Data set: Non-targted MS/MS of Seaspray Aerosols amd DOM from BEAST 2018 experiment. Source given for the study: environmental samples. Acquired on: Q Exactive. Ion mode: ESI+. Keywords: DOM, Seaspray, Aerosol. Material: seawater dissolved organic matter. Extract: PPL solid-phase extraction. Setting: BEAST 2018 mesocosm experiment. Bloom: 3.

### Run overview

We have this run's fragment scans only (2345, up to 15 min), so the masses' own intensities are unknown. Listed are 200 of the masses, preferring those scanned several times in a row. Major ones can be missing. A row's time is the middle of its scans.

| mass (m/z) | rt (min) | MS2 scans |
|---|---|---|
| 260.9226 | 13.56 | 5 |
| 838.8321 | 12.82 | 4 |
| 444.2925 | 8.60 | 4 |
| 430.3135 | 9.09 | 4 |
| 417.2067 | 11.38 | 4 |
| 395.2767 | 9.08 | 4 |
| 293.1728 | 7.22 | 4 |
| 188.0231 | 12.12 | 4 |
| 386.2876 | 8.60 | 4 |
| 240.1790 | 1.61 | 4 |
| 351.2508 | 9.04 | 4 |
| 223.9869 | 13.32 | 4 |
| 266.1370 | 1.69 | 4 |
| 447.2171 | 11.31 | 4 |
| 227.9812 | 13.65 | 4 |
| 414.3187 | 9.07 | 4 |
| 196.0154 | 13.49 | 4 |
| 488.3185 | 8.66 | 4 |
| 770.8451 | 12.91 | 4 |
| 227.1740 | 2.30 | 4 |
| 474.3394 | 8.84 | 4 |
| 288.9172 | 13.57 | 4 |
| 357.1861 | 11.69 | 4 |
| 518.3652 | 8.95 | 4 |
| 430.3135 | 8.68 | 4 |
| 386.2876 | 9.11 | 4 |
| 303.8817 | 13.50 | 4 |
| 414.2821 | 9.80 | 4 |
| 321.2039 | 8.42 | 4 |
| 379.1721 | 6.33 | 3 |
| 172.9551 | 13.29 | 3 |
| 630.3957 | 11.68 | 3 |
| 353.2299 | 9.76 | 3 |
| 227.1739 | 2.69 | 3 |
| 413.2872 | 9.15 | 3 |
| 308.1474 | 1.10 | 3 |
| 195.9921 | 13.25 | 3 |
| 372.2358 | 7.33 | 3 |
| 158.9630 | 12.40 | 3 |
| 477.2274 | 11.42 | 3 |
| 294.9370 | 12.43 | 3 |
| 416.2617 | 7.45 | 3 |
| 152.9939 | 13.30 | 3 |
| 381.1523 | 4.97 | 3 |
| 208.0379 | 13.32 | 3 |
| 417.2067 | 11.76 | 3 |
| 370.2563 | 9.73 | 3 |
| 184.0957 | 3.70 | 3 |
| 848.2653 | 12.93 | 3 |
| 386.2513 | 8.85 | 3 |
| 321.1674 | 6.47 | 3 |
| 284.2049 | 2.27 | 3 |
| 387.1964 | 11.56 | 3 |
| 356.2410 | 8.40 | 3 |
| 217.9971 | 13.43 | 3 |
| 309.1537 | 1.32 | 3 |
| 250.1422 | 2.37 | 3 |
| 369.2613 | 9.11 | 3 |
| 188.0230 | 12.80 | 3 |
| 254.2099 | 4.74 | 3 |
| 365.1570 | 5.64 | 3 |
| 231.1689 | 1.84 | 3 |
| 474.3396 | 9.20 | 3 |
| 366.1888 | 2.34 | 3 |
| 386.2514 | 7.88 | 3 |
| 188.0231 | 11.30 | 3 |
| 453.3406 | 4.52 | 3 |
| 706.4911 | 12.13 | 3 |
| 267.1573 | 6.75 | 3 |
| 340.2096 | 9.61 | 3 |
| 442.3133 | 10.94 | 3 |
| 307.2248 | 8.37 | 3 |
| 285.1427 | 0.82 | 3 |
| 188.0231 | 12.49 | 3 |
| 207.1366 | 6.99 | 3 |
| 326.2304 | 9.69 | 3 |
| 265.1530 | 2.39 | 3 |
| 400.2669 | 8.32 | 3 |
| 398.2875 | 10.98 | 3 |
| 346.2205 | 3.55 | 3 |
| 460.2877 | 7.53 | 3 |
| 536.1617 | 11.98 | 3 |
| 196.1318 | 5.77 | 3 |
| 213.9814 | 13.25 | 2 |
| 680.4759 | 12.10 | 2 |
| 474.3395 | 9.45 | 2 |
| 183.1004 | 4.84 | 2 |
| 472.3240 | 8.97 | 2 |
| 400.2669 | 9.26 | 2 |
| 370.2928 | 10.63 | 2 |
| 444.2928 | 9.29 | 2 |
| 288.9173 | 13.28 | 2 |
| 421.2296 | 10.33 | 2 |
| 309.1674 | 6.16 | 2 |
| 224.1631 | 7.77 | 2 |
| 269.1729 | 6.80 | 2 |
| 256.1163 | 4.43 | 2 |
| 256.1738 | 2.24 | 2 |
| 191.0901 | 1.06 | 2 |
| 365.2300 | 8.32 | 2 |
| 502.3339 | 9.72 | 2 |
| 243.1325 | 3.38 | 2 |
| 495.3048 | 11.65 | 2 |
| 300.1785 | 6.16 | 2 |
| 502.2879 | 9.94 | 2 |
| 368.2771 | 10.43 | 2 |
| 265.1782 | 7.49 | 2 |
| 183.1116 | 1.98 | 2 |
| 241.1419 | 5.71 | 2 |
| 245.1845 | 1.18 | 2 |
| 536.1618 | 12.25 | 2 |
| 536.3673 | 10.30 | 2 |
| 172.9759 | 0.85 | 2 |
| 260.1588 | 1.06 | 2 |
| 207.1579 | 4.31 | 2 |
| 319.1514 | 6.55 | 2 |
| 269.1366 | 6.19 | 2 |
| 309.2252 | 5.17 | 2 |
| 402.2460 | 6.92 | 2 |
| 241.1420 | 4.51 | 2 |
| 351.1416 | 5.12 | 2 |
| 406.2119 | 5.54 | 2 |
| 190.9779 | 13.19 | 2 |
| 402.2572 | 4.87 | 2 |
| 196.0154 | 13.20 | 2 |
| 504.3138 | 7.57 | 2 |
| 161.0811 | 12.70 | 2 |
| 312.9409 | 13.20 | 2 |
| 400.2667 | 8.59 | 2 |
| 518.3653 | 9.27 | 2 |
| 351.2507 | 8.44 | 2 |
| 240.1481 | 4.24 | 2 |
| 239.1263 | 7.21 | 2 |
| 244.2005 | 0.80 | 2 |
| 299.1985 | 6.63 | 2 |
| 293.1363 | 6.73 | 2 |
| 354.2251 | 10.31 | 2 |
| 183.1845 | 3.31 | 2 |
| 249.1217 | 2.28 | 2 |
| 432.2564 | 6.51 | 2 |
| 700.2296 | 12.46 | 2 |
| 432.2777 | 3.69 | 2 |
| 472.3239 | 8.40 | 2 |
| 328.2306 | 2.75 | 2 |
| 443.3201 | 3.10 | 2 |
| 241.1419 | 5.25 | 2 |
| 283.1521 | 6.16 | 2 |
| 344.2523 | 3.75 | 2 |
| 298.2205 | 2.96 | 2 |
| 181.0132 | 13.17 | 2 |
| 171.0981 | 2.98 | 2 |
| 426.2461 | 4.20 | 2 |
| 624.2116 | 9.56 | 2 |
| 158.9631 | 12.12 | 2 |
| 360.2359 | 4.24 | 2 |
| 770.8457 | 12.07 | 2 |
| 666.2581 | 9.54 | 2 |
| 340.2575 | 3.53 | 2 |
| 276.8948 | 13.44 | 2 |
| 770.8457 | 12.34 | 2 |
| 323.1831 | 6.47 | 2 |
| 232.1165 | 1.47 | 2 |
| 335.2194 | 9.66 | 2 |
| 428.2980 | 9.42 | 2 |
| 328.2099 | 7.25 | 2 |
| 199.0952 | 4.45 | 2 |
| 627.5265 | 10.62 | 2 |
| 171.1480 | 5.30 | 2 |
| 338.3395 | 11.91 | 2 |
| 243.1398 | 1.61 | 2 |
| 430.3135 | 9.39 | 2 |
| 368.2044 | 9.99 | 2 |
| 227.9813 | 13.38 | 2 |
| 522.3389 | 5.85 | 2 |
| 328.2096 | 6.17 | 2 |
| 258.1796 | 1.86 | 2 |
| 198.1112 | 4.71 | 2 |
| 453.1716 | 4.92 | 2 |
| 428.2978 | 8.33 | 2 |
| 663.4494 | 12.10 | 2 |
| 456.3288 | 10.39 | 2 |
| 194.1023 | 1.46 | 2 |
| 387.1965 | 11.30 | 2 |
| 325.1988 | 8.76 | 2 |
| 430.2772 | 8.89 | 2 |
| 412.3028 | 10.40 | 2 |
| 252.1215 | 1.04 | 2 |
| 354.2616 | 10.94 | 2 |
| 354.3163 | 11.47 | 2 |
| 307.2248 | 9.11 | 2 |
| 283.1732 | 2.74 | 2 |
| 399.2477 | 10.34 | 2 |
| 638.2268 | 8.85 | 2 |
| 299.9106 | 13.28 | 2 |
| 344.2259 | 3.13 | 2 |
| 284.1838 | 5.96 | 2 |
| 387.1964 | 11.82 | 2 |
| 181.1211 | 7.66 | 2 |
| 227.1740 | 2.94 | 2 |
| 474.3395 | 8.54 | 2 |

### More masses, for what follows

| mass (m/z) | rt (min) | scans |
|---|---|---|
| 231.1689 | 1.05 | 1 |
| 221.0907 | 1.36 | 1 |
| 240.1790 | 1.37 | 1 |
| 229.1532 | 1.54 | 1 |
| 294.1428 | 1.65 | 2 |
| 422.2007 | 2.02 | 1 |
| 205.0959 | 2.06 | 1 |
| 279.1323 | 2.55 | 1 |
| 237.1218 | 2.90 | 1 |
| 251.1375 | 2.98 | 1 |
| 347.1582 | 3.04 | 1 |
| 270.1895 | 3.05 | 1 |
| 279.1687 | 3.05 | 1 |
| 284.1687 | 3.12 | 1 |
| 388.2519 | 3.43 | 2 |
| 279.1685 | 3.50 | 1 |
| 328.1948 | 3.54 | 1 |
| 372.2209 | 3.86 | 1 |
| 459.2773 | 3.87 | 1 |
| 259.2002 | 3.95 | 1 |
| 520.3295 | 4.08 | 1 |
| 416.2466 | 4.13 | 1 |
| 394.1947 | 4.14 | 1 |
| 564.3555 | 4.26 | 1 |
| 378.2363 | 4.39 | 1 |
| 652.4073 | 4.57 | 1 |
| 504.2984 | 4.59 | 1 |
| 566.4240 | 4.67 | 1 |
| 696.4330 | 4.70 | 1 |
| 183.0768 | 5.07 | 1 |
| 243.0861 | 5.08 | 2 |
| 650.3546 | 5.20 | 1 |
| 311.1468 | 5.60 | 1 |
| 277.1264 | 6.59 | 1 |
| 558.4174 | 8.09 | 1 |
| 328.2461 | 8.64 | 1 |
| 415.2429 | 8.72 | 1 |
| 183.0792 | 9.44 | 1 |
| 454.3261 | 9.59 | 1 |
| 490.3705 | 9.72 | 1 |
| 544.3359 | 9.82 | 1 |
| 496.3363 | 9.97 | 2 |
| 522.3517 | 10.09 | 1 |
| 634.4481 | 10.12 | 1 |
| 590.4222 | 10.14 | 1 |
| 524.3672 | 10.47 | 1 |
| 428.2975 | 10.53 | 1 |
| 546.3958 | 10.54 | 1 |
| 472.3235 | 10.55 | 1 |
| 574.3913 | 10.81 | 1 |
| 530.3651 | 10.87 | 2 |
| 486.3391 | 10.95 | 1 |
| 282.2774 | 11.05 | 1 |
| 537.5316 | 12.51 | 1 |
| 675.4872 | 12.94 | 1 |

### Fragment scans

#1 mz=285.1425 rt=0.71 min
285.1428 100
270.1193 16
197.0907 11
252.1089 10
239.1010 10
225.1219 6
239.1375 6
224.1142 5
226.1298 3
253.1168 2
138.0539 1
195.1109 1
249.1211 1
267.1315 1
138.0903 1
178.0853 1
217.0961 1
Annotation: Likely Palythene, CC=CNC1=C(OC)C(=NCC(=O)O)CC(O)(CO)C1 (C13H20N2O5, [M+H]+). (p = 0.76). Likely class: Carboxylic acids and derivatives.
Annotated peaks: 285.1428: C13H21N2O5+ precursor | 270.1193: C12H18N2O5+• | 267.1315: C13H19N2O4+ | 253.1168: C12H17N2O4+ | 252.1089: C12H16N2O4+• | 249.1211: C13H17N2O3+ | 239.1375: C12H19N2O3+ | 239.1010: C11H15N2O4+ | 226.1298: C11H18N2O3+• | 225.1219: C11H17N2O3+ (*N=C1CC(O)(CO)CC(NC=CC)=C1OC) | 224.1142: C11H16N2O3+• | 197.0907: C9H13N2O3+ | 195.1109: C10H15N2O2+ | 138.0903: C8H12NO+ | 138.0539: C7H8NO2+
Structure candidates for C13H20N2O5 [M+H]+, most likely first: Palythene, CC=CNC1=C(OC)C(=NCC(=O)O)CC(O)(CO)C1 76% | something else 24%

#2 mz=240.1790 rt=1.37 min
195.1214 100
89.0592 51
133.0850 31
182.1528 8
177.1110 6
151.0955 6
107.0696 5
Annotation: Likely 3,6,9,12-Tetraoxatetradecan-1-ol, CCOCCOCCOCCOCCO (C10H22O5, [M+NH4]+). (p = 0.73). Likely class: Organooxygen compounds.
Annotated peaks: 195.1214: C8H19O5+ | 177.1110: C8H17O4+ | 151.0955: C6H15O4+ (*OCCOCCOCCO) | 107.0696: C4H11O3+ (*OCCOCCO) | 89.0592: C4H9O2+
Structure candidates for C10H22O5 [M+NH4]+, most likely first: 3,6,9,12-Tetraoxatetradecan-1-ol, CCOCCOCCOCCOCCO 73% | something else 27%

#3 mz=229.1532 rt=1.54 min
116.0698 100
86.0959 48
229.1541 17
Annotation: Tentatively H-Ile-Pro-OH, CCC(C)C(N)C(=O)N1CCCC1C(=O)O or a related isomer (C11H20N2O3, [M+H]+). (p = 0.51). Likely class: Carboxylic acids and derivatives.
Annotated peaks: 229.1541: C11H21N2O3+ precursor | 116.0698: C5H10NO2+ | 86.0959: C5H12N+
Structure candidates for C11H20N2O3 [M+H]+, most likely first: H-Ile-Pro-OH, CCC(C)C(N)C(=O)N1CCCC1C(=O)O 18% | Leucylproline, CC(C)CC(N)C(=O)N1CCCC1C(=O)O 14% | something else 68%

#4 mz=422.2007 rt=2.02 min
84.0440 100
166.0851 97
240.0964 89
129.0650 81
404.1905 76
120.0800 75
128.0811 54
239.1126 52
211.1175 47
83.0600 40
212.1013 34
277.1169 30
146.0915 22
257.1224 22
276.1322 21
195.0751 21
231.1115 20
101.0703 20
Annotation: [M+H]+ of C19H27N5O6; probably Gln-Gln-Phe, NC(=O)CCC(N)C(=O)NC(CCC(N)=O)C(=O)NC(Cc1ccccc1)C(=O)O or a near isomer. (p = 0.72).
Annotated peaks: 404.1905: C19H26N5O5+ | 277.1169: C14H17N2O4+ | 276.1322: C14H18N3O3+ | 257.1224: C10H17N4O4+ | 240.0964: C10H14N3O4+ | 239.1126: C10H15N4O3+ | 231.1115: C13H15N2O2+ | 212.1013: C9H14N3O3+ | 211.1175: C9H15N4O2+ | 195.0751: C9H11N2O3+ | 166.0851: C9H12NO2+ | 146.0915: C5H12N3O2+ | 129.0650: C5H9N2O2+ | 128.0811: C5H10N3O+ | 120.0800: C8H10N+ | 101.0703: C4H9N2O+ | 84.0440: C4H6NO+ | 83.0600: C4H7N2+

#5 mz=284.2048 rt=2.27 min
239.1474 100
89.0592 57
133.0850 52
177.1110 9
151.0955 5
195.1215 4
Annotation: [M+NH4]+ of C12H26O6; best candidate, uncertain: 3,6,9,12,15-Pentaoxaheptadecan-1-ol, CCOCCOCCOCCOCCOCCO. (p = 0.55). Likely class: Organooxygen compounds.
Annotated peaks: 239.1474: C10H23O6+ | 151.0955: C6H15O4+ | 133.0850: C6H13O3+ | 89.0592: C4H9O2+
Structure candidates for C12H26O6 [M+NH4]+, most likely first: 3,6,9,12,15-Pentaoxaheptadecan-1-ol, CCOCCOCCOCCOCCOCCO 55% | something else 45%

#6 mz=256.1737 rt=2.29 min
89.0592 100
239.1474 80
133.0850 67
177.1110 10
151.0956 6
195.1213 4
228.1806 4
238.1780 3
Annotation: C10H22O6, seen as [M+NH4]+; assigned to pentaethylene glycol, OCCOCCOCCOCCOCCO. (p = 0.91). Likely class: Organooxygen compounds.
Annotated peaks: 239.1474: C10H23O6+ | 195.1213: C8H19O5+ (*OCCOCCOCCOCCO) | 177.1110: C8H17O4+ (*CCOCCOCCOCCO) | 151.0956: C6H15O4+ (*OCCOCCOCCO) | 133.0850: C6H13O3+ (*CCOCCOCCO) | 89.0592: C4H9O2+ (*CCOCCO)
Structure candidates for C10H22O6 [M+NH4]+, most likely first: pentaethylene glycol, OCCOCCOCCOCCOCCO 91% | something else 9%

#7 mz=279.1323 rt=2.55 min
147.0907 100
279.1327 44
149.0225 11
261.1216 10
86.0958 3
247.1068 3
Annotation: Likely alpha-ribazole, Cc1cc2ncn(C3OC(CO)C(O)C3O)c2cc1C (C14H18N2O4, [M+H]+). (p = 0.80). Likely class: Nucleoside and nucleotide analogues.
Annotated peaks: 279.1327: C14H19N2O4+ precursor | 261.1216: C14H17N2O3+ | 149.0225: C8H5O3+ | 147.0907: C9H11N2+ (*n1cnc2cc(C)c(C)cc21)
Structure candidates for C14H18N2O4 [M+H]+, most likely first: alpha-ribazole, Cc1cc2ncn(C3OC(CO)C(O)C3O)c2cc1C 80% | something else 20%

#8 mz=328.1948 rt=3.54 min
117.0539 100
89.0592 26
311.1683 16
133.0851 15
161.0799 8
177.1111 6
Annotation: Likely COC(=O)COCCOCCOCCOCCOCCO (C13H26O8, [M+NH4]+). (p = 0.73). Likely class: Carboxylic acids and derivatives.
Annotated peaks: 311.1683: C13H27O8+ | 177.1111: C8H17O4+ (*CCOCCOCCOCCO) | 161.0799: C7H13O4+ | 133.0851: C6H13O3+ (*CCOCCOCCO) | 117.0539: C5H9O3+ | 89.0592: C4H9O2+ (*CCOCCO)
Structure candidates for C13H26O8 [M+NH4]+, most likely first: COC(=O)COCCOCCOCCOCCOCCO 73% | something else 27%

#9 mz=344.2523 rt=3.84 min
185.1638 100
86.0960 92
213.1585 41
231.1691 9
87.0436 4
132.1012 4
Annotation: Tentatively Val-Leu-Ile, CCC(C)C(NC(=O)C(CC(C)C)NC(=O)C(N)C(C)C)C(=O)O or a related isomer (C17H33N3O4, [M+H]+). (p = 0.51). Likely class: Polypeptides.
Annotated peaks: 231.1691: C11H23N2O3+ | 213.1585: C11H21N2O2+ | 185.1638: C10H21N2O+ | 86.0960: C5H12N+

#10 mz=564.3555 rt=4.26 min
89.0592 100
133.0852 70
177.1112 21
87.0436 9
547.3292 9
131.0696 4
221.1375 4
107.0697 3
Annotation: Neutral formula C24H50O13 ([M+NH4]+); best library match dodecaethylene glycol, SMILES OCCOCCOCCOCCOCCOCCOCCOCCOCCOCCOCCOCCO. Class: Organic oxygen compounds / Organooxygen compounds.
Annotated peaks: 547.3292: C24H51O13+ | 221.1375: C10H21O5+ (*CCOCCOCCOCCOCCO) | 177.1112: C8H17O4+ (*CCOCCOCCOCCO) | 133.0852: C6H13O3+ (*CCOCCOCCO) | 131.0696: C6H11O3+ | 89.0592: C4H9O2+ (*CCOCCO) | 87.0436: C4H7O2+

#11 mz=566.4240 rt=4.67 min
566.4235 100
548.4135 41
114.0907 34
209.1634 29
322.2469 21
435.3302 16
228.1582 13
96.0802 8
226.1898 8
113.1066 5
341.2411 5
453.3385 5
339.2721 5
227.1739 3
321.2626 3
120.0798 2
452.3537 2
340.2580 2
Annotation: [M+H]+ of C30H55N5O5; best candidate, uncertain: O=C1CCCCCNC(=O)CCCCCNC(=O)CCCCCNC(=O)CCCCCNC(=O)CCCCCN1. (p = 0.58).
Annotated peaks: 566.4235: C30H56N5O5+ precursor | 548.4135: C30H54N5O4+ | 435.3302: C24H43N4O3+ | 341.2411: C18H33N2O4+ | 340.2580: C18H34N3O3+ | 322.2469: C18H32N3O2+ | 321.2626: C18H33N4O+ | 228.1582: C12H22NO3+ | 227.1739: C12H23N2O2+ | 226.1898: C12H24N3O+ | 209.1634: C12H21N2O+ | 120.0798: C8H10N+ | 114.0907: C6H12NO+ | 113.1066: C6H13N2+ | 96.0802: C6H10N+
Structure candidates for C30H55N5O5 [M+H]+, most likely first: O=C1CCCCCNC(=O)CCCCCNC(=O)CCCCCNC(=O)CCCCCNC(=O)CCCCCN1 58% | something else 42%

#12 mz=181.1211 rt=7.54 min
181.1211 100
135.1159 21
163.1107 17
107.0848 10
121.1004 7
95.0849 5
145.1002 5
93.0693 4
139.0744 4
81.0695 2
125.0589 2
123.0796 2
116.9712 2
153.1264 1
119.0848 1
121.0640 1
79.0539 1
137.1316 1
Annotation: [M+H]+ of Dihydroactinidiolide (C11H16O2); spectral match. CC1(C)CCCC2(C)OC(=O)C=C12. Class: Organoheterocyclic compounds / Benzofurans.
Annotated peaks: 181.1211: C11H17O2+ precursor | 163.1107: C11H15O+ | 153.1264: C10H17O+ | 145.1002: C11H13+ | 139.0744: C8H11O2+ | 137.1316: C10H17+ | 135.1159: C10H15+ | 125.0589: C7H9O2+ | 123.0796: C8H11O+ | 121.1004: C9H13+ | 121.0640: C8H9O+ | 119.0848: C9H11+ | 107.0848: C8H11+ | 95.0849: C7H11+ | 93.0693: C7H9+ | 81.0695: C6H9+ | 79.0539: C6H7+

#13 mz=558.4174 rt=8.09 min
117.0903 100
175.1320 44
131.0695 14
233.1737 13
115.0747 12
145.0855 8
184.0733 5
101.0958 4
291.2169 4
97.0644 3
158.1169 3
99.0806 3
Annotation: [M+NH4]+ of C27H56O10; best candidate, uncertain: PPG (9), CC(O)COC(C)COC(C)COC(C)COC(C)COC(C)COC(C)COC(C)COC(C)CO. (p = 0.65). Likely class: Organooxygen compounds.
Annotated peaks: 233.1737: C12H25O4+ | 175.1320: C9H19O3+ | 145.0855: C7H13O3+ | 131.0695: C6H11O3+ | 117.0903: C6H13O2+ | 115.0747: C6H11O2+ | 101.0958: C6H13O+
Structure candidates for C27H56O10 [M+NH4]+, most likely first: PPG (9), CC(O)COC(C)COC(C)COC(C)COC(C)COC(C)COC(C)COC(C)COC(C)CO 65% | something else 35%

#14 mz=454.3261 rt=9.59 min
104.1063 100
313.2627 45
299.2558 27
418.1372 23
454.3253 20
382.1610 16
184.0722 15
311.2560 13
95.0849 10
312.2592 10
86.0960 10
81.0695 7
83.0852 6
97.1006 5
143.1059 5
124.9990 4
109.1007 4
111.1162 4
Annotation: Probably LPC O-14:0, C22H48NO6P, as [M+H]+. (p = 0.76).
Annotated peaks: 454.3253: C22H49NO6P+ precursor | 311.2560: C19H35O3+ | 299.2558: C18H35O3+ | 184.0722: C5H15NO4P+ | 143.1059: C8H15O2+ | 124.9990: C2H6O4P+ | 109.1007: C8H13+ | 104.1063: C5H14NO+ | 97.1006: C7H13+ | 95.0849: C7H11+ | 86.0960: C5H12N+ | 83.0852: C6H11+ | 81.0695: C6H9+

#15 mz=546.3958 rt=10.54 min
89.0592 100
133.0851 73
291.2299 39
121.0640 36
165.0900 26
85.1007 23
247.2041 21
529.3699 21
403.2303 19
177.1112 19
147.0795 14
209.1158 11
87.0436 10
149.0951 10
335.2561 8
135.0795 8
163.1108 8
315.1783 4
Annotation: Tentatively CCCCCCCCCc1ccc(OCCOCCOCCOCCOCCOCCOCCO)cc1 or a related isomer (C29H52O8, [M+NH4]+). (p = 0.52). Likely class: Benzene and substituted derivatives.
Annotated peaks: 529.3699: C29H53O8+ | 403.2303: C20H35O8+ | 291.2299: C19H31O2+ | 247.2041: C17H27O+ | 209.1158: C12H17O3+ | 165.0900: C10H13O2+ | 163.1108: C11H15O+ | 149.0951: C10H13O+ | 147.0795: C10H11O+ | 135.0795: C9H11O+ | 121.0640: C8H9O+ | 87.0436: C4H7O2+ | 85.1007: C6H13+
Structure candidates for C29H52O8 [M+NH4]+, most likely first: CCCCCCCCCc1ccc(OCCOCCOCCOCCOCCOCCOCCO)cc1 22% | CCCCCCC(C)(C)c1ccc(OCCOCCOCCOCCOCCOCCOCCO)cc1 18% | something else 60%

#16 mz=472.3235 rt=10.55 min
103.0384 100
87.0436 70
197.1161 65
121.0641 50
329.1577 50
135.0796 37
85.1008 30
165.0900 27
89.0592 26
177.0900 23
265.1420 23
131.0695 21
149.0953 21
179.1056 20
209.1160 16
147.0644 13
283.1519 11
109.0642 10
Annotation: Tentatively CCCCCCCCCc1ccc(OCCOCCOCCOCCOCC(=O)O)cc1 or a related isomer (C25H42O7, [M+NH4]+). (p = 0.52).
Annotated peaks: 329.1577: C16H25O7+ | 283.1519: C15H23O5+ | 209.1160: C12H17O3+ | 197.1161: C11H17O3+ | 179.1056: C11H15O2+ | 177.0900: C11H13O2+ | 165.0900: C10H13O2+ | 149.0953: C10H13O+ | 147.0644: C6H11O4+ | 135.0796: C9H11O+ | 131.0695: C6H11O3+ | 121.0641: C8H9O+ | 109.0642: C7H9O+ | 103.0384: C4H7O3+ | 87.0436: C4H7O2+ | 85.1008: C6H13+
Structure candidates for C25H42O7 [M+NH4]+, most likely first: CCCCCCCCCc1ccc(OCCOCCOCCOCCOCC(=O)O)cc1 21% | CCC(C)CCC(CC)c1ccc(OCCOCCOCCOCCOCC(=O)O)cc1 9% | CCCCCCC(C)(C)c1ccc(OCCOCCOCCOCCOCC(=O)O)cc1 (in silico) 5% | something else 65%

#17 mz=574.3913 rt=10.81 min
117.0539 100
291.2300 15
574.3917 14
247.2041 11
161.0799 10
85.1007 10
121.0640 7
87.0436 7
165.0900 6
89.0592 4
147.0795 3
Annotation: Tentatively CCCCCCCCCc1ccc(OCCOCCOCCOCCOCCOCCOCC(=O)OC)cc1 or a related isomer (C30H52O9, [M+NH4]+). (p = 0.53). Likely class: Phenol ethers.
Annotated peaks: 574.3917: C30H56NO9+ precursor | 291.2300: C19H31O2+ | 247.2041: C17H27O+ | 165.0900: C10H13O2+ | 161.0799: C7H13O4+ | 121.0640: C8H9O+ | 117.0539: C5H9O3+ | 87.0436: C4H7O2+ | 85.1007: C6H13+
Structure candidates for C30H52O9 [M+NH4]+, most likely first: CCCCCCCCCc1ccc(OCCOCCOCCOCCOCCOCCOCC(=O)OC)cc1 41% | CCCCCCCCCc1ccc(OCCOCCOCCOCCOCCOCCOCCC(=O)O)cc1 19% | something else 40%

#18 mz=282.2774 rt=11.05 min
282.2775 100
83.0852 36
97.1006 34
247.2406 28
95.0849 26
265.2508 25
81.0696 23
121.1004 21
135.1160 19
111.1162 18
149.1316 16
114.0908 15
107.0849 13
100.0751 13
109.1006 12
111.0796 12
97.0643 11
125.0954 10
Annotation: Tentatively the lipid FA 18:1 amide (C18H35NO, [M+H]+). (p = 0.52).
Annotated peaks: 282.2775: C18H36NO+ precursor | 265.2508: C18H33O+ | 247.2406: C18H31+ | 149.1316: C11H17+ | 135.1160: C10H15+ | 125.0954: C8H13O+ | 121.1004: C9H13+ | 114.0908: C6H12NO+ | 111.1162: C8H15+ | 111.0796: C7H11O+ | 109.1006: C8H13+ | 107.0849: C8H11+ | 100.0751: C5H10NO+ | 97.1006: C7H13+ | 97.0643: C6H9O+ | 95.0849: C7H11+ | 83.0852: C6H11+ | 81.0696: C6H9+

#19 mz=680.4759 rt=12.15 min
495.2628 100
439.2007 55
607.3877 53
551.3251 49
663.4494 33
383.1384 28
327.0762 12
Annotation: Likely Tris(2,4-di-tert-butylphenyl)phosphate, CC(C)(C)c1ccc(OP(=O)(Oc2ccc(C(C)(C)C)cc2C(C)(C)C)Oc2ccc(C(C)(C)C)cc2C(C)(C)C)c(C(C)(C)C)c1 (C42H63O4P, [M+NH4]+). (p = 0.84). Likely class: Organic phosphoric acids and derivatives.
Annotated peaks: 663.4494: C42H64O4P+ | 607.3877: C38H56O4P+ | 551.3251: C34H48O4P+ | 495.2628: C30H40O4P+ | 439.2007: C26H32O4P+ | 383.1384: C22H24O4P+ | 327.0762: C18H16O4P+
Structure candidates for C42H63O4P [M+NH4]+, most likely first: Tris(2,4-di-tert-butylphenyl)phosphate, CC(C)(C)c1ccc(OP(=O)(Oc2ccc(C(C)(C)C)cc2C(C)(C)C)Oc2ccc(C(C)(C)C)cc2C(C)(C)C)c(C(C)(C)C)c1 84% | something else 16%

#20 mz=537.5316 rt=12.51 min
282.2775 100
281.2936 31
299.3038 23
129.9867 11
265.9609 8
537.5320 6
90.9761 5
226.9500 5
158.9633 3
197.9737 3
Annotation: [M+H]+ of C34H68N2O2; probably N-[2-(hexadecanoylamino)ethyl]hexadecanamide, CCCCCCCCCCCCCCCC(=O)NCCNC(=O)CCCCCCCCCCCCCCC or a near isomer. (p = 0.72). Likely class: Fatty Acyls.
Annotated peaks: 537.5320: C34H69N2O2+ precursor | 299.3038: C18H39N2O+ | 282.2775: C18H36NO+ | 281.2936: C18H37N2+

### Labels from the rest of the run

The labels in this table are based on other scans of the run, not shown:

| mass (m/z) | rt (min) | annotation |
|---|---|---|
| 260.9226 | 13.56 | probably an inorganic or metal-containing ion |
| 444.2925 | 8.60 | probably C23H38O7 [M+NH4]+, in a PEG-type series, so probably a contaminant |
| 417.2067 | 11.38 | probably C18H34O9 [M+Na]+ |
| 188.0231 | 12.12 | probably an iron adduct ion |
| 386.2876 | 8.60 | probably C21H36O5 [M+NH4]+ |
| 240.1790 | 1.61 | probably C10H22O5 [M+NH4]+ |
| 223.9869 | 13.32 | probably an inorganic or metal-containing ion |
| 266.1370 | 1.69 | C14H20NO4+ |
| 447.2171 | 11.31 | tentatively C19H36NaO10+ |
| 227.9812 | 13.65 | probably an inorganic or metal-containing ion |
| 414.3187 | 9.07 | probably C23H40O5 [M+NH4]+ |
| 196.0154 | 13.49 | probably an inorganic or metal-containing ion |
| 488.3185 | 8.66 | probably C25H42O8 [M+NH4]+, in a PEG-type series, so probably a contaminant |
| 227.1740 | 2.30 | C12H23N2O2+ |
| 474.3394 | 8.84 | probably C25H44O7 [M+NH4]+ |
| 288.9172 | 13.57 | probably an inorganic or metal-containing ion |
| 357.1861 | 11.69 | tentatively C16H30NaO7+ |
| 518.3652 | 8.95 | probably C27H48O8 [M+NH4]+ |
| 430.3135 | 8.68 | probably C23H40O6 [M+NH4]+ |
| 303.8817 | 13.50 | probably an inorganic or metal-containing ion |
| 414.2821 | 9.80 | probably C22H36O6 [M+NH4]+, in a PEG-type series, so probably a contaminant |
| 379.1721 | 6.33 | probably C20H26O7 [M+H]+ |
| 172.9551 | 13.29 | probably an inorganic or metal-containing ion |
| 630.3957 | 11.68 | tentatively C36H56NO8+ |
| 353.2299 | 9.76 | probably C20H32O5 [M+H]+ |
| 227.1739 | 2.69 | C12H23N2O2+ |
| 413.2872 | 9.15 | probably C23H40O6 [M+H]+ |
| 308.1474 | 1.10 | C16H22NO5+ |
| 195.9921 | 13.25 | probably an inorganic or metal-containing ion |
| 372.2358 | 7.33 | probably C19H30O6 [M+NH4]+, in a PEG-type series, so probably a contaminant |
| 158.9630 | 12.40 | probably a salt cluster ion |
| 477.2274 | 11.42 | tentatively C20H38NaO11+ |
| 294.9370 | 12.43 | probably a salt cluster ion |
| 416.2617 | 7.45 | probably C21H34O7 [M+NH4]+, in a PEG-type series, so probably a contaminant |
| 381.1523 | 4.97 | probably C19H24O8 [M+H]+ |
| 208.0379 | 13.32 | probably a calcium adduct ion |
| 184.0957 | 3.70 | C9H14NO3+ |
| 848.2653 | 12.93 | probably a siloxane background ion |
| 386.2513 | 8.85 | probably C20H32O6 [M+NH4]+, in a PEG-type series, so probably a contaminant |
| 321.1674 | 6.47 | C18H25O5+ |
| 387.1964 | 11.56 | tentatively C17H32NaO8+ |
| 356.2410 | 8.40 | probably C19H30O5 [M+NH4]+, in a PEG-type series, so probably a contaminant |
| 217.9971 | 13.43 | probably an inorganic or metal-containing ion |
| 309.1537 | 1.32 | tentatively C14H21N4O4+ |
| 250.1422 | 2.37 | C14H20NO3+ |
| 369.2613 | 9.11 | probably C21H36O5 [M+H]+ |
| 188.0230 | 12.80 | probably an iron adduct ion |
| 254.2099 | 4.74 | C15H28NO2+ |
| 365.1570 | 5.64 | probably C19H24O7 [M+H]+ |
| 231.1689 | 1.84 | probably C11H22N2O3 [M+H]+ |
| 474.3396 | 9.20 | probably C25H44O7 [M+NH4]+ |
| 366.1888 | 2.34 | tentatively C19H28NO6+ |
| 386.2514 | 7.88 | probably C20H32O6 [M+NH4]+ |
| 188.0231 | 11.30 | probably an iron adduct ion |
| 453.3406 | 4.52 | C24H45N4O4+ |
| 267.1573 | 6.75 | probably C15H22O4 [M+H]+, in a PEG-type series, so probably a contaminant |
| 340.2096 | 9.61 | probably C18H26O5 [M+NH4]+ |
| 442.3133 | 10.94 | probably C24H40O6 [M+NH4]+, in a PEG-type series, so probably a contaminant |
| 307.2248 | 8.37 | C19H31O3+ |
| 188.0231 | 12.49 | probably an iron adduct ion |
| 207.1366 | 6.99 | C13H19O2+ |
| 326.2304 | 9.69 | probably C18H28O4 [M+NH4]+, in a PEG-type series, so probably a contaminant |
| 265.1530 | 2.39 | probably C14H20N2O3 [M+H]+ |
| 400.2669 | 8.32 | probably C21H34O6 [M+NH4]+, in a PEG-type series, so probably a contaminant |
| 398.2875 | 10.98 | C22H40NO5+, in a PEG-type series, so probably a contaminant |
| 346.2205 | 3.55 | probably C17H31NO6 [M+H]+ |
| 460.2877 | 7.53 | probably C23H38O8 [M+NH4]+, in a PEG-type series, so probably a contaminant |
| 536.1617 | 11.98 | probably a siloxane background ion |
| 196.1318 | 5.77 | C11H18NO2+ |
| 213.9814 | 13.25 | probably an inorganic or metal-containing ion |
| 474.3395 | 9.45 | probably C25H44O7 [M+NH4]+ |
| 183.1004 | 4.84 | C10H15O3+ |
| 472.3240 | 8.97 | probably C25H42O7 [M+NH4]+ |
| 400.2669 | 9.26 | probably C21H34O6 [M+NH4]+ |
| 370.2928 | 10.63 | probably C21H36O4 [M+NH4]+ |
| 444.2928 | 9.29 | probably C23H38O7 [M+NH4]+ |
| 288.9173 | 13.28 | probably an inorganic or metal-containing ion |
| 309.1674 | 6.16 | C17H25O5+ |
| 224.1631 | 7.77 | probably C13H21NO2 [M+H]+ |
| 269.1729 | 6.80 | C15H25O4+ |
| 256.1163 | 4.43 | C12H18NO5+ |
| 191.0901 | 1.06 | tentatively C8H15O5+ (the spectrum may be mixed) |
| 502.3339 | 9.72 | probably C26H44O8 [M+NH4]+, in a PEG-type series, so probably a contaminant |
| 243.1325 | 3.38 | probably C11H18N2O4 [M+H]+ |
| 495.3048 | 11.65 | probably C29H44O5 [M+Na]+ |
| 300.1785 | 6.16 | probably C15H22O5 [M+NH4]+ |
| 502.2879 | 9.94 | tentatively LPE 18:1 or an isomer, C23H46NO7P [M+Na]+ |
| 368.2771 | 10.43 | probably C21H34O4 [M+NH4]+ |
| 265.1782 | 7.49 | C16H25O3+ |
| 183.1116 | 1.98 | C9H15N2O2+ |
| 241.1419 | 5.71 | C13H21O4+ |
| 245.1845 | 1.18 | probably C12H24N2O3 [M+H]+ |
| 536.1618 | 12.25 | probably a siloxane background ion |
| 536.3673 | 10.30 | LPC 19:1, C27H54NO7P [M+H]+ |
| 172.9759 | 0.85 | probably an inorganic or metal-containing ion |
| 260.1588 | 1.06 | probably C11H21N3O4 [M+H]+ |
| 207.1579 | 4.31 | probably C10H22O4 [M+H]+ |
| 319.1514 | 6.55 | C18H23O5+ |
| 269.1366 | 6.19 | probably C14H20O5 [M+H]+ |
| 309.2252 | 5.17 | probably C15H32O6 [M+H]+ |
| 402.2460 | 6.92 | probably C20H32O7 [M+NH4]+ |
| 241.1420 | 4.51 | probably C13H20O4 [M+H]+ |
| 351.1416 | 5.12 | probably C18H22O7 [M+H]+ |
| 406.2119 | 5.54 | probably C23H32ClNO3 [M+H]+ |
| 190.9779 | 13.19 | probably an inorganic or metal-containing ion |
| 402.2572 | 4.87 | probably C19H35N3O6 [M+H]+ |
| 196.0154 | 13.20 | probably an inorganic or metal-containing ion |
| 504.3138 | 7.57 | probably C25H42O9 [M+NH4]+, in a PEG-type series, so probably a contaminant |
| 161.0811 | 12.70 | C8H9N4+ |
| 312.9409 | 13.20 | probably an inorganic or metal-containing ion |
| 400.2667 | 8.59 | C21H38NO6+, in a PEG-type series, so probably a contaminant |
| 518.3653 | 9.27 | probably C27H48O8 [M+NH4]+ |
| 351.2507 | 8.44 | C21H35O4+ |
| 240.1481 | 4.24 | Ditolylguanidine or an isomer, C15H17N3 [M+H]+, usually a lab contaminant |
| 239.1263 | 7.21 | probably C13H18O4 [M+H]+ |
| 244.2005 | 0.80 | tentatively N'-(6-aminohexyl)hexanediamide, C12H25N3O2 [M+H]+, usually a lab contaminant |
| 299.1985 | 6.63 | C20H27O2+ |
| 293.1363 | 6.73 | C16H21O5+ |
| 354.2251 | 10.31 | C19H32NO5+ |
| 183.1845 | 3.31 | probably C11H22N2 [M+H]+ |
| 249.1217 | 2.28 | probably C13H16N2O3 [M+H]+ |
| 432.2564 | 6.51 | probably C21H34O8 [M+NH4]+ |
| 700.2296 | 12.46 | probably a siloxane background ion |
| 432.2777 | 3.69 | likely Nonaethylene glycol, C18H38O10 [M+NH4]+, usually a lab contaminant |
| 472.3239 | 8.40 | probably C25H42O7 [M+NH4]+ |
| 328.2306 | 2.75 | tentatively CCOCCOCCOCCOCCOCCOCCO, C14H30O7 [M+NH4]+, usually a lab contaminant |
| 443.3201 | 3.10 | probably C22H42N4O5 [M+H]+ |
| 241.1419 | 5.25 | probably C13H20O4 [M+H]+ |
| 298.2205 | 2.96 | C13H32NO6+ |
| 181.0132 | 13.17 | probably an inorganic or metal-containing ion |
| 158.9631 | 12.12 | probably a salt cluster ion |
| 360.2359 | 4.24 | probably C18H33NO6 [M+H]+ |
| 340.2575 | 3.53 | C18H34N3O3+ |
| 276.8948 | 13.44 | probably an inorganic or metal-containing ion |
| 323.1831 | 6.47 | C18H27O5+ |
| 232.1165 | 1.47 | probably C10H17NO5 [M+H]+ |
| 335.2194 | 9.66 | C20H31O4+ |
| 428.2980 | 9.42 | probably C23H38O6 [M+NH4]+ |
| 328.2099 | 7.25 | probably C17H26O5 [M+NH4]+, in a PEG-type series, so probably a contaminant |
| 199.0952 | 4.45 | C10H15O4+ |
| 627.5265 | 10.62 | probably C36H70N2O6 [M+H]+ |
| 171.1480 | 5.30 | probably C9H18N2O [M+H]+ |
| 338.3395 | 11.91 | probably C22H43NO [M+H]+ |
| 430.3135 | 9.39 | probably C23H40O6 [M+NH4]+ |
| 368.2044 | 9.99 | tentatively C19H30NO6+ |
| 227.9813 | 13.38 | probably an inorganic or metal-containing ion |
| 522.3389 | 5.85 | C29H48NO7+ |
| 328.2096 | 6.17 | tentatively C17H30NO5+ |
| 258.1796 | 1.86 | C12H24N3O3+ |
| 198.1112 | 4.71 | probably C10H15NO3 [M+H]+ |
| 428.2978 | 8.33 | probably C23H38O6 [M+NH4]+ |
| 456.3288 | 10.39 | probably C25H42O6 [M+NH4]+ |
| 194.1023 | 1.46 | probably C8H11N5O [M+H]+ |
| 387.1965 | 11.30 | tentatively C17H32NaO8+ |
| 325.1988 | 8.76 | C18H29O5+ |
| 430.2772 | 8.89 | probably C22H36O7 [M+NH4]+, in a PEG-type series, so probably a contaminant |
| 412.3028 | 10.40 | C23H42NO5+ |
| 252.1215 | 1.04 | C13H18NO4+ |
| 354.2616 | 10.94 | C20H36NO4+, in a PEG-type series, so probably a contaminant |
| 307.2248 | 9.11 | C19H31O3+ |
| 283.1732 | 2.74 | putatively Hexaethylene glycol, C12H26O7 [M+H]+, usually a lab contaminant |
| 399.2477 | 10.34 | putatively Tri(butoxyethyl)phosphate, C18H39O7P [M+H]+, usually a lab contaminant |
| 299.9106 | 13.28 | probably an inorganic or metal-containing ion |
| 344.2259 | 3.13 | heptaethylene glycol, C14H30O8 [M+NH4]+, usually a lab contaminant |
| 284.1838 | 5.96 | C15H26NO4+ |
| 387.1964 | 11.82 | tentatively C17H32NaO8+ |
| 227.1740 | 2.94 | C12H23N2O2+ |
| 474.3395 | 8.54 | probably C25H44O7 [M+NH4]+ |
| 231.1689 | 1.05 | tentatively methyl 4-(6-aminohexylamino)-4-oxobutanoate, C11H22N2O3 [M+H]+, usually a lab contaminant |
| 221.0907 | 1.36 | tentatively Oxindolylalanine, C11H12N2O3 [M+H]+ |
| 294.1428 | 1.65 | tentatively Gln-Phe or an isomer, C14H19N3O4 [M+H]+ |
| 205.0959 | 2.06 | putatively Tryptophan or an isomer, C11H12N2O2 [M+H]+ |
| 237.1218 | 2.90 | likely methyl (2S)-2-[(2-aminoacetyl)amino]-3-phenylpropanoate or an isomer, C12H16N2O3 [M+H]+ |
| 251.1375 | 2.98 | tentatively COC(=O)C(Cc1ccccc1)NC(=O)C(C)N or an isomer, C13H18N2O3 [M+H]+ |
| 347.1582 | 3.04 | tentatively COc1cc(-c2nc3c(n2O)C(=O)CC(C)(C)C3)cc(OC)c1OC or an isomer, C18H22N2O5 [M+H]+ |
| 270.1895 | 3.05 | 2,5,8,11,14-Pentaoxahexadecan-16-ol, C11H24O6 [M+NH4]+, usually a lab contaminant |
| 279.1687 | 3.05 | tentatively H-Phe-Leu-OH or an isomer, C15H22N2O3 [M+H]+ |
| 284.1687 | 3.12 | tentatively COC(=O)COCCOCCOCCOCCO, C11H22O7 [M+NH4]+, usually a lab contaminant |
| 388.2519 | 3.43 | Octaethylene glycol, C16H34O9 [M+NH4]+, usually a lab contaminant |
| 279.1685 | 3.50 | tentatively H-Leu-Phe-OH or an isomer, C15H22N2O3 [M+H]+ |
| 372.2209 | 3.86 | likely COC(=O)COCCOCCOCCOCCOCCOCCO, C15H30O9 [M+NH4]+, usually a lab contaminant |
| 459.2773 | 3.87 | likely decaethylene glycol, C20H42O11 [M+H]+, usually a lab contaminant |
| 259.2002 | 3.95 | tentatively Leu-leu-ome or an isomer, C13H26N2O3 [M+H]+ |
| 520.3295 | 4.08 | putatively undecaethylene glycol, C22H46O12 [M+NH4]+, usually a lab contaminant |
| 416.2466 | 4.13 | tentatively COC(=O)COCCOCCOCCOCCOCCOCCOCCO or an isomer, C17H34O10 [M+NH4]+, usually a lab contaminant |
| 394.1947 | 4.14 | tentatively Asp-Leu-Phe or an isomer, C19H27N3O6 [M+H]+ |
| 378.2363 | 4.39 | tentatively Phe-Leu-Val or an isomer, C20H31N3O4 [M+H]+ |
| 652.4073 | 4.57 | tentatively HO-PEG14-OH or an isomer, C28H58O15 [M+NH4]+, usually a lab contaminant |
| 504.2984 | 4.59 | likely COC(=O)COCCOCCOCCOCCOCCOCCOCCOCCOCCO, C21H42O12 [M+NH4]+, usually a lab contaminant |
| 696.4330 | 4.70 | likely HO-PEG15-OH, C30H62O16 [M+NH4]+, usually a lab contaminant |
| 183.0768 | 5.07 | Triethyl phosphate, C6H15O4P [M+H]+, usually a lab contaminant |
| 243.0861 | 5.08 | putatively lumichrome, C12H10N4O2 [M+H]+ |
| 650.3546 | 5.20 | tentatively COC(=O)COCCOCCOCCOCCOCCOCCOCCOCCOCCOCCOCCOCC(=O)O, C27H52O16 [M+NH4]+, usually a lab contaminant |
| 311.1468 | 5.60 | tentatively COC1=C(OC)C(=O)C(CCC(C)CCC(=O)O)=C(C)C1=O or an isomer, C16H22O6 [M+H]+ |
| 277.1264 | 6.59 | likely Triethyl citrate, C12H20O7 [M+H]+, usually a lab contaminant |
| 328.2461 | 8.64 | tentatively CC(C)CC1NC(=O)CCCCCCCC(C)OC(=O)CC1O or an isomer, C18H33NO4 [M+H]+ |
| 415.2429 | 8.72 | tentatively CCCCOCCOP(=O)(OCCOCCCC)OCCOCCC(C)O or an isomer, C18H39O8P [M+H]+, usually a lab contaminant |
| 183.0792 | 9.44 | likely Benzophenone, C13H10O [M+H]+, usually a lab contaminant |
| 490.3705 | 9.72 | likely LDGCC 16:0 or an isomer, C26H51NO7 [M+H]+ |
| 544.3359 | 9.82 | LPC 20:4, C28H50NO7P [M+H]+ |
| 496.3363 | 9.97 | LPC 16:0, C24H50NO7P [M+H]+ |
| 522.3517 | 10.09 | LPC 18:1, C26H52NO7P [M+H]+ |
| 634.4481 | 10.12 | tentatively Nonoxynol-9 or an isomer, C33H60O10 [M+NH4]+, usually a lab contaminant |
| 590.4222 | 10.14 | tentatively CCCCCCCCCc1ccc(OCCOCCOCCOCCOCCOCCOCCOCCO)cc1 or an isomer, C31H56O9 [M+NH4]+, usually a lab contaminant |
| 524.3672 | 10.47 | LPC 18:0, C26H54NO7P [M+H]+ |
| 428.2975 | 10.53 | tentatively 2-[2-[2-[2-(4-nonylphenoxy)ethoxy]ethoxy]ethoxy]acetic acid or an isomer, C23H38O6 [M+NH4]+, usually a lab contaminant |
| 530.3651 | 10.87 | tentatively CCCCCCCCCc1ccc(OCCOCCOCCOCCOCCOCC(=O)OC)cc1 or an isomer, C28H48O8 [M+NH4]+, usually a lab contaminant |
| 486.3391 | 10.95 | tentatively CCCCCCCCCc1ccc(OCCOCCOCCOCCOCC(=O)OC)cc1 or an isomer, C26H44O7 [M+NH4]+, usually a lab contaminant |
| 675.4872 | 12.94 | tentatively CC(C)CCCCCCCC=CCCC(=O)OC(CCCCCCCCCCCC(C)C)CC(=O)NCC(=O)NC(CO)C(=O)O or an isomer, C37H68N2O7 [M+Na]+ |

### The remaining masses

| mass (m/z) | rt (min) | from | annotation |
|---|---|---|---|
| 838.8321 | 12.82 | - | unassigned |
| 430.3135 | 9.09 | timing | probably [M+NH4]+ of the molecule that gives 413.2872 (C23H40O6) |
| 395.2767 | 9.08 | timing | probably [M+H-H2O]+ of the molecule that gives 413.2872 (C23H40O6) |
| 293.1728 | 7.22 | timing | probably [M+H-H2O]+ of the molecule that gives 328.2099 (C17H26O5), in a PEG-type series, so probably a contaminant |
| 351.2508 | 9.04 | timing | probably [M+H-H2O]+ of the molecule that gives 369.2613 (C21H36O5) |
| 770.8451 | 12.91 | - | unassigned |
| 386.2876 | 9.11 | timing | probably [M+NH4]+ of the molecule that gives 369.2613 (C21H36O5) |
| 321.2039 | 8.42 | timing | probably [M+H-H2O]+ of the molecule that gives 356.2410 (C19H30O5), in a PEG-type series, so probably a contaminant |
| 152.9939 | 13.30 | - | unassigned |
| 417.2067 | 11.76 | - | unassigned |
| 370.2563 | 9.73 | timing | probably [M+NH4]+ of the molecule that gives 353.2299 (C20H32O5) |
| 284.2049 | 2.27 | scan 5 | tentatively 3,6,9,12,15-Pentaoxaheptadecan-1-ol, C12H26O6 [M+NH4]+, usually a lab contaminant |
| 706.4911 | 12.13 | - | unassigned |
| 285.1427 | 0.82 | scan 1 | likely Palythene, C13H20N2O5 [M+H]+ |
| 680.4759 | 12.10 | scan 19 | likely Tris(2,4-di-tert-butylphenyl)phosphate, C42H63O4P [M+NH4]+, usually a lab contaminant |
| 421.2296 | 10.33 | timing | probably [M+Na]+ of the molecule that gives 399.2477 (putatively Tri(butoxyethyl)phosphate), usually a lab contaminant |
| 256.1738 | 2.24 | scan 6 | pentaethylene glycol, C10H22O6 [M+NH4]+, usually a lab contaminant |
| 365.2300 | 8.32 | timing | probably [M+H-H2O]+ of the molecule that gives 400.2669 (C21H34O6), in a PEG-type series, so probably a contaminant |
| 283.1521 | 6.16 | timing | probably [M+H]+ of the molecule that gives 300.1785 (C15H22O5) |
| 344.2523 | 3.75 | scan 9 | tentatively Val-Leu-Ile or an isomer, C17H33N3O4 [M+H]+ |
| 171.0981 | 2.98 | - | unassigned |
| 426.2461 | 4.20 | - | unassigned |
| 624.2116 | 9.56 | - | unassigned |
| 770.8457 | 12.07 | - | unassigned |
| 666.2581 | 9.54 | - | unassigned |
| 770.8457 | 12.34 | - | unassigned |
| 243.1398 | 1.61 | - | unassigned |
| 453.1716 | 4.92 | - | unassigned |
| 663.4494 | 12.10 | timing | probably [M+H]+ of the molecule that gives 680.4759 (likely Tris(2,4-di-tert-butylphenyl)phosphate), usually a lab contaminant |
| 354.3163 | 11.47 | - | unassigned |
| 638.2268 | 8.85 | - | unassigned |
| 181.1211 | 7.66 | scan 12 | putatively Dihydroactinidiolide, C11H16O2 [M+H]+ |
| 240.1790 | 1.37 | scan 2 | likely 3,6,9,12-Tetraoxatetradecan-1-ol, C10H22O5 [M+NH4]+, usually a lab contaminant |
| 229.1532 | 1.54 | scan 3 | tentatively H-Ile-Pro-OH or an isomer, C11H20N2O3 [M+H]+ |
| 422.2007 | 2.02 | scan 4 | likely Gln-Gln-Phe or an isomer, C19H27N5O6 [M+H]+ |
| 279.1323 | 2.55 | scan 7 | likely alpha-ribazole, C14H18N2O4 [M+H]+ |
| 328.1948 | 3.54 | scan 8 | likely COC(=O)COCCOCCOCCOCCOCCO, C13H26O8 [M+NH4]+, usually a lab contaminant |
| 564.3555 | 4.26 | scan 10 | putatively dodecaethylene glycol, C24H50O13 [M+NH4]+, usually a lab contaminant |
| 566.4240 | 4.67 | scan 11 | tentatively O=C1CCCCCNC(=O)CCCCCNC(=O)CCCCCNC(=O)CCCCCNC(=O)CCCCCN1, C30H55N5O5 [M+H]+, usually a lab contaminant |
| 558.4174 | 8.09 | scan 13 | tentatively PPG (9), C27H56O10 [M+NH4]+, usually a lab contaminant |
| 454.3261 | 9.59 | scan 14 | likely LPC O-14:0, C22H48NO6P [M+H]+ |
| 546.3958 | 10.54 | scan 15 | tentatively CCCCCCCCCc1ccc(OCCOCCOCCOCCOCCOCCOCCO)cc1 or an isomer, C29H52O8 [M+NH4]+, usually a lab contaminant |
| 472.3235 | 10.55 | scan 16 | tentatively CCCCCCCCCc1ccc(OCCOCCOCCOCCOCC(=O)O)cc1 or an isomer, C25H42O7 [M+NH4]+, usually a lab contaminant |
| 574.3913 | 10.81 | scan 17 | tentatively CCCCCCCCCc1ccc(OCCOCCOCCOCCOCCOCCOCC(=O)OC)cc1 or an isomer, C30H52O9 [M+NH4]+, usually a lab contaminant |
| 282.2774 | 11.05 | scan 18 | tentatively FA 18:1 amide, C18H35NO [M+H]+, usually a lab contaminant |
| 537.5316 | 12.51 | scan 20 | likely N-[2-(hexadecanoylamino)ethyl]hexadecanamide or an isomer, C34H68N2O2 [M+H]+, usually a lab contaminant |

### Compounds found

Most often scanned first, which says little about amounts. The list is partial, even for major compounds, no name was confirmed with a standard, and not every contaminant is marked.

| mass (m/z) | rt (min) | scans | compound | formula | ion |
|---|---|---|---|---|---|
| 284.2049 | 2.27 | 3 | tentatively 3,6,9,12,15-Pentaoxaheptadecan-1-ol, usually a lab contaminant | C12H26O6 | [M+NH4]+ |
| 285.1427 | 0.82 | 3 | likely Palythene | C13H20N2O5 | [M+H]+ |
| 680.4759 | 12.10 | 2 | likely Tris(2,4-di-tert-butylphenyl)phosphate, usually a lab contaminant | C42H63O4P | [M+NH4]+ |
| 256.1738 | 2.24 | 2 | pentaethylene glycol, usually a lab contaminant | C10H22O6 | [M+NH4]+ |
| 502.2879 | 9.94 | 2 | tentatively LPE 18:1 or an isomer | C23H46NO7P | [M+Na]+ |
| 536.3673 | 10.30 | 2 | LPC 19:1 | C27H54NO7P | [M+H]+ |
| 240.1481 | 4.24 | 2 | Ditolylguanidine or an isomer, usually a lab contaminant | C15H17N3 | [M+H]+ |
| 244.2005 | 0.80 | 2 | tentatively N'-(6-aminohexyl)hexanediamide, usually a lab contaminant | C12H25N3O2 | [M+H]+ |
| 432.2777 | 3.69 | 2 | likely Nonaethylene glycol, usually a lab contaminant | C18H38O10 | [M+NH4]+ |
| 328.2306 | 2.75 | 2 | tentatively CCOCCOCCOCCOCCOCCOCCO, usually a lab contaminant | C14H30O7 | [M+NH4]+ |
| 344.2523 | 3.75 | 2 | tentatively Val-Leu-Ile or an isomer | C17H33N3O4 | [M+H]+ |
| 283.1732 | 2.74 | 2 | putatively Hexaethylene glycol, usually a lab contaminant | C12H26O7 | [M+H]+ |
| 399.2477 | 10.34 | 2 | putatively Tri(butoxyethyl)phosphate, usually a lab contaminant | C18H39O7P | [M+H]+ |
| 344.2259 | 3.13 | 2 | heptaethylene glycol, usually a lab contaminant | C14H30O8 | [M+NH4]+ |
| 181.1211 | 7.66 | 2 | putatively Dihydroactinidiolide | C11H16O2 | [M+H]+ |
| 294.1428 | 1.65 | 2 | tentatively Gln-Phe or an isomer | C14H19N3O4 | [M+H]+ |
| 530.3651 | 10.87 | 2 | tentatively CCCCCCCCCc1ccc(OCCOCCOCCOCCOCCOCC(=O)OC)cc1 or an isomer, usually a lab contaminant | C28H48O8 | [M+NH4]+ |
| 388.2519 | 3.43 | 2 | Octaethylene glycol, usually a lab contaminant | C16H34O9 | [M+NH4]+ |
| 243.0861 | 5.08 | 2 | putatively lumichrome | C12H10N4O2 | [M+H]+ |
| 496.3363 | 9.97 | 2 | LPC 16:0 | C24H50NO7P | [M+H]+ |
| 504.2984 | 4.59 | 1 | likely COC(=O)COCCOCCOCCOCCOCCOCCOCCOCCOCCO, usually a lab contaminant | C21H42O12 | [M+NH4]+ |
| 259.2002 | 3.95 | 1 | tentatively Leu-leu-ome or an isomer | C13H26N2O3 | [M+H]+ |
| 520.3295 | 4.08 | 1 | putatively undecaethylene glycol, usually a lab contaminant | C22H46O12 | [M+NH4]+ |
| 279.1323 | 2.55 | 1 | likely alpha-ribazole | C14H18N2O4 | [M+H]+ |
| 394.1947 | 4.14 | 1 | tentatively Asp-Leu-Phe or an isomer | C19H27N3O6 | [M+H]+ |
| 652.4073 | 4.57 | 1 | tentatively HO-PEG14-OH or an isomer, usually a lab contaminant | C28H58O15 | [M+NH4]+ |
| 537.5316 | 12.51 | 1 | likely N-[2-(hexadecanoylamino)ethyl]hexadecanamide or an isomer, usually a lab contaminant | C34H68N2O2 | [M+H]+ |
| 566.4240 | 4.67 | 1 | tentatively O=C1CCCCCNC(=O)CCCCCNC(=O)CCCCCNC(=O)CCCCCNC(=O)CCCCCN1, usually a lab contaminant | C30H55N5O5 | [M+H]+ |
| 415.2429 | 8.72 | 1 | tentatively CCCCOCCOP(=O)(OCCOCCCC)OCCOCCC(C)O or an isomer, usually a lab contaminant | C18H39O8P | [M+H]+ |
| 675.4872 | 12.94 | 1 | tentatively CC(C)CCCCCCCC=CCCC(=O)OC(CCCCCCCCCCCC(C)C)CC(=O)NCC(=O)NC(CO)C(=O)O or an isomer | C37H68N2O7 | [M+Na]+ |
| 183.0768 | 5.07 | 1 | Triethyl phosphate, usually a lab contaminant | C6H15O4P | [M+H]+ |
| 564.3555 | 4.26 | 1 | putatively dodecaethylene glycol, usually a lab contaminant | C24H50O13 | [M+NH4]+ |
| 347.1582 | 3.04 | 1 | tentatively COc1cc(-c2nc3c(n2O)C(=O)CC(C)(C)C3)cc(OC)c1OC or an isomer | C18H22N2O5 | [M+H]+ |
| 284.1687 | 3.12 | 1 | tentatively COC(=O)COCCOCCOCCOCCO, usually a lab contaminant | C11H22O7 | [M+NH4]+ |
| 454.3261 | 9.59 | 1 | likely LPC O-14:0 | C22H48NO6P | [M+H]+ |
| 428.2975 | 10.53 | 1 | tentatively 2-[2-[2-[2-(4-nonylphenoxy)ethoxy]ethoxy]ethoxy]acetic acid or an isomer, usually a lab contaminant | C23H38O6 | [M+NH4]+ |
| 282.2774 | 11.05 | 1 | tentatively FA 18:1 amide, usually a lab contaminant | C18H35NO | [M+H]+ |
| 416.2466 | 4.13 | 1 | tentatively COC(=O)COCCOCCOCCOCCOCCOCCOCCO or an isomer, usually a lab contaminant | C17H34O10 | [M+NH4]+ |
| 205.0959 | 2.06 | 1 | putatively Tryptophan or an isomer | C11H12N2O2 | [M+H]+ |
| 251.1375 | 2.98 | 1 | tentatively COC(=O)C(Cc1ccccc1)NC(=O)C(C)N or an isomer | C13H18N2O3 | [M+H]+ |
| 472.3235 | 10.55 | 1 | tentatively CCCCCCCCCc1ccc(OCCOCCOCCOCCOCC(=O)O)cc1 or an isomer, usually a lab contaminant | C25H42O7 | [M+NH4]+ |
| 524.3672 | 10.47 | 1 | LPC 18:0 | C26H54NO7P | [M+H]+ |
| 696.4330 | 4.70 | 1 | likely HO-PEG15-OH, usually a lab contaminant | C30H62O16 | [M+NH4]+ |
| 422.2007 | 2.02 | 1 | likely Gln-Gln-Phe or an isomer | C19H27N5O6 | [M+H]+ |
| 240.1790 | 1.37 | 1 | likely 3,6,9,12-Tetraoxatetradecan-1-ol, usually a lab contaminant | C10H22O5 | [M+NH4]+ |
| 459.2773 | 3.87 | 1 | likely decaethylene glycol, usually a lab contaminant | C20H42O11 | [M+H]+ |
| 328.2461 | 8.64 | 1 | tentatively CC(C)CC1NC(=O)CCCCCCCC(C)OC(=O)CC1O or an isomer | C18H33NO4 | [M+H]+ |
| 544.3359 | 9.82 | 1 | LPC 20:4 | C28H50NO7P | [M+H]+ |
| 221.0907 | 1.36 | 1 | tentatively Oxindolylalanine | C11H12N2O3 | [M+H]+ |
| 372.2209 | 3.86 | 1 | likely COC(=O)COCCOCCOCCOCCOCCOCCO, usually a lab contaminant | C15H30O9 | [M+NH4]+ |
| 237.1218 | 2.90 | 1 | likely methyl (2S)-2-[(2-aminoacetyl)amino]-3-phenylpropanoate or an isomer | C12H16N2O3 | [M+H]+ |
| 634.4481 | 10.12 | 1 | tentatively Nonoxynol-9 or an isomer, usually a lab contaminant | C33H60O10 | [M+NH4]+ |
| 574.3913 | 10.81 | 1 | tentatively CCCCCCCCCc1ccc(OCCOCCOCCOCCOCCOCCOCC(=O)OC)cc1 or an isomer, usually a lab contaminant | C30H52O9 | [M+NH4]+ |
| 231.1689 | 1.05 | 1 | tentatively methyl 4-(6-aminohexylamino)-4-oxobutanoate, usually a lab contaminant | C11H22N2O3 | [M+H]+ |
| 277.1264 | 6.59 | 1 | likely Triethyl citrate, usually a lab contaminant | C12H20O7 | [M+H]+ |
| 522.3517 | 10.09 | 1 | LPC 18:1 | C26H52NO7P | [M+H]+ |
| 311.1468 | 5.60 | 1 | tentatively COC1=C(OC)C(=O)C(CCC(C)CCC(=O)O)=C(C)C1=O or an isomer | C16H22O6 | [M+H]+ |
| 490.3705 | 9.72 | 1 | likely LDGCC 16:0 or an isomer | C26H51NO7 | [M+H]+ |
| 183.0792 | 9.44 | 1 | likely Benzophenone, usually a lab contaminant | C13H10O | [M+H]+ |
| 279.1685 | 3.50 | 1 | tentatively H-Leu-Phe-OH or an isomer | C15H22N2O3 | [M+H]+ |
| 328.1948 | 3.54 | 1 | likely COC(=O)COCCOCCOCCOCCOCCO, usually a lab contaminant | C13H26O8 | [M+NH4]+ |
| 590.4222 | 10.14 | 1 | tentatively CCCCCCCCCc1ccc(OCCOCCOCCOCCOCCOCCOCCOCCO)cc1 or an isomer, usually a lab contaminant | C31H56O9 | [M+NH4]+ |
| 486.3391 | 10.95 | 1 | tentatively CCCCCCCCCc1ccc(OCCOCCOCCOCCOCC(=O)OC)cc1 or an isomer, usually a lab contaminant | C26H44O7 | [M+NH4]+ |
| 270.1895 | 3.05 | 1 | 2,5,8,11,14-Pentaoxahexadecan-16-ol, usually a lab contaminant | C11H24O6 | [M+NH4]+ |
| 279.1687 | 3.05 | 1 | tentatively H-Phe-Leu-OH or an isomer | C15H22N2O3 | [M+H]+ |
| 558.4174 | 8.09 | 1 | tentatively PPG (9), usually a lab contaminant | C27H56O10 | [M+NH4]+ |
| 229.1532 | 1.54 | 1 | tentatively H-Ile-Pro-OH or an isomer | C11H20N2O3 | [M+H]+ |
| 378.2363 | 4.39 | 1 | tentatively Phe-Leu-Val or an isomer | C20H31N3O4 | [M+H]+ |
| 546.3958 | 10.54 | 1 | tentatively CCCCCCCCCc1ccc(OCCOCCOCCOCCOCCOCCOCCO)cc1 or an isomer, usually a lab contaminant | C29H52O8 | [M+NH4]+ |
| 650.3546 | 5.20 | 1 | tentatively COC(=O)COCCOCCOCCOCCOCCOCCOCCOCCOCCOCCOCCOCC(=O)O, usually a lab contaminant | C27H52O16 | [M+NH4]+ |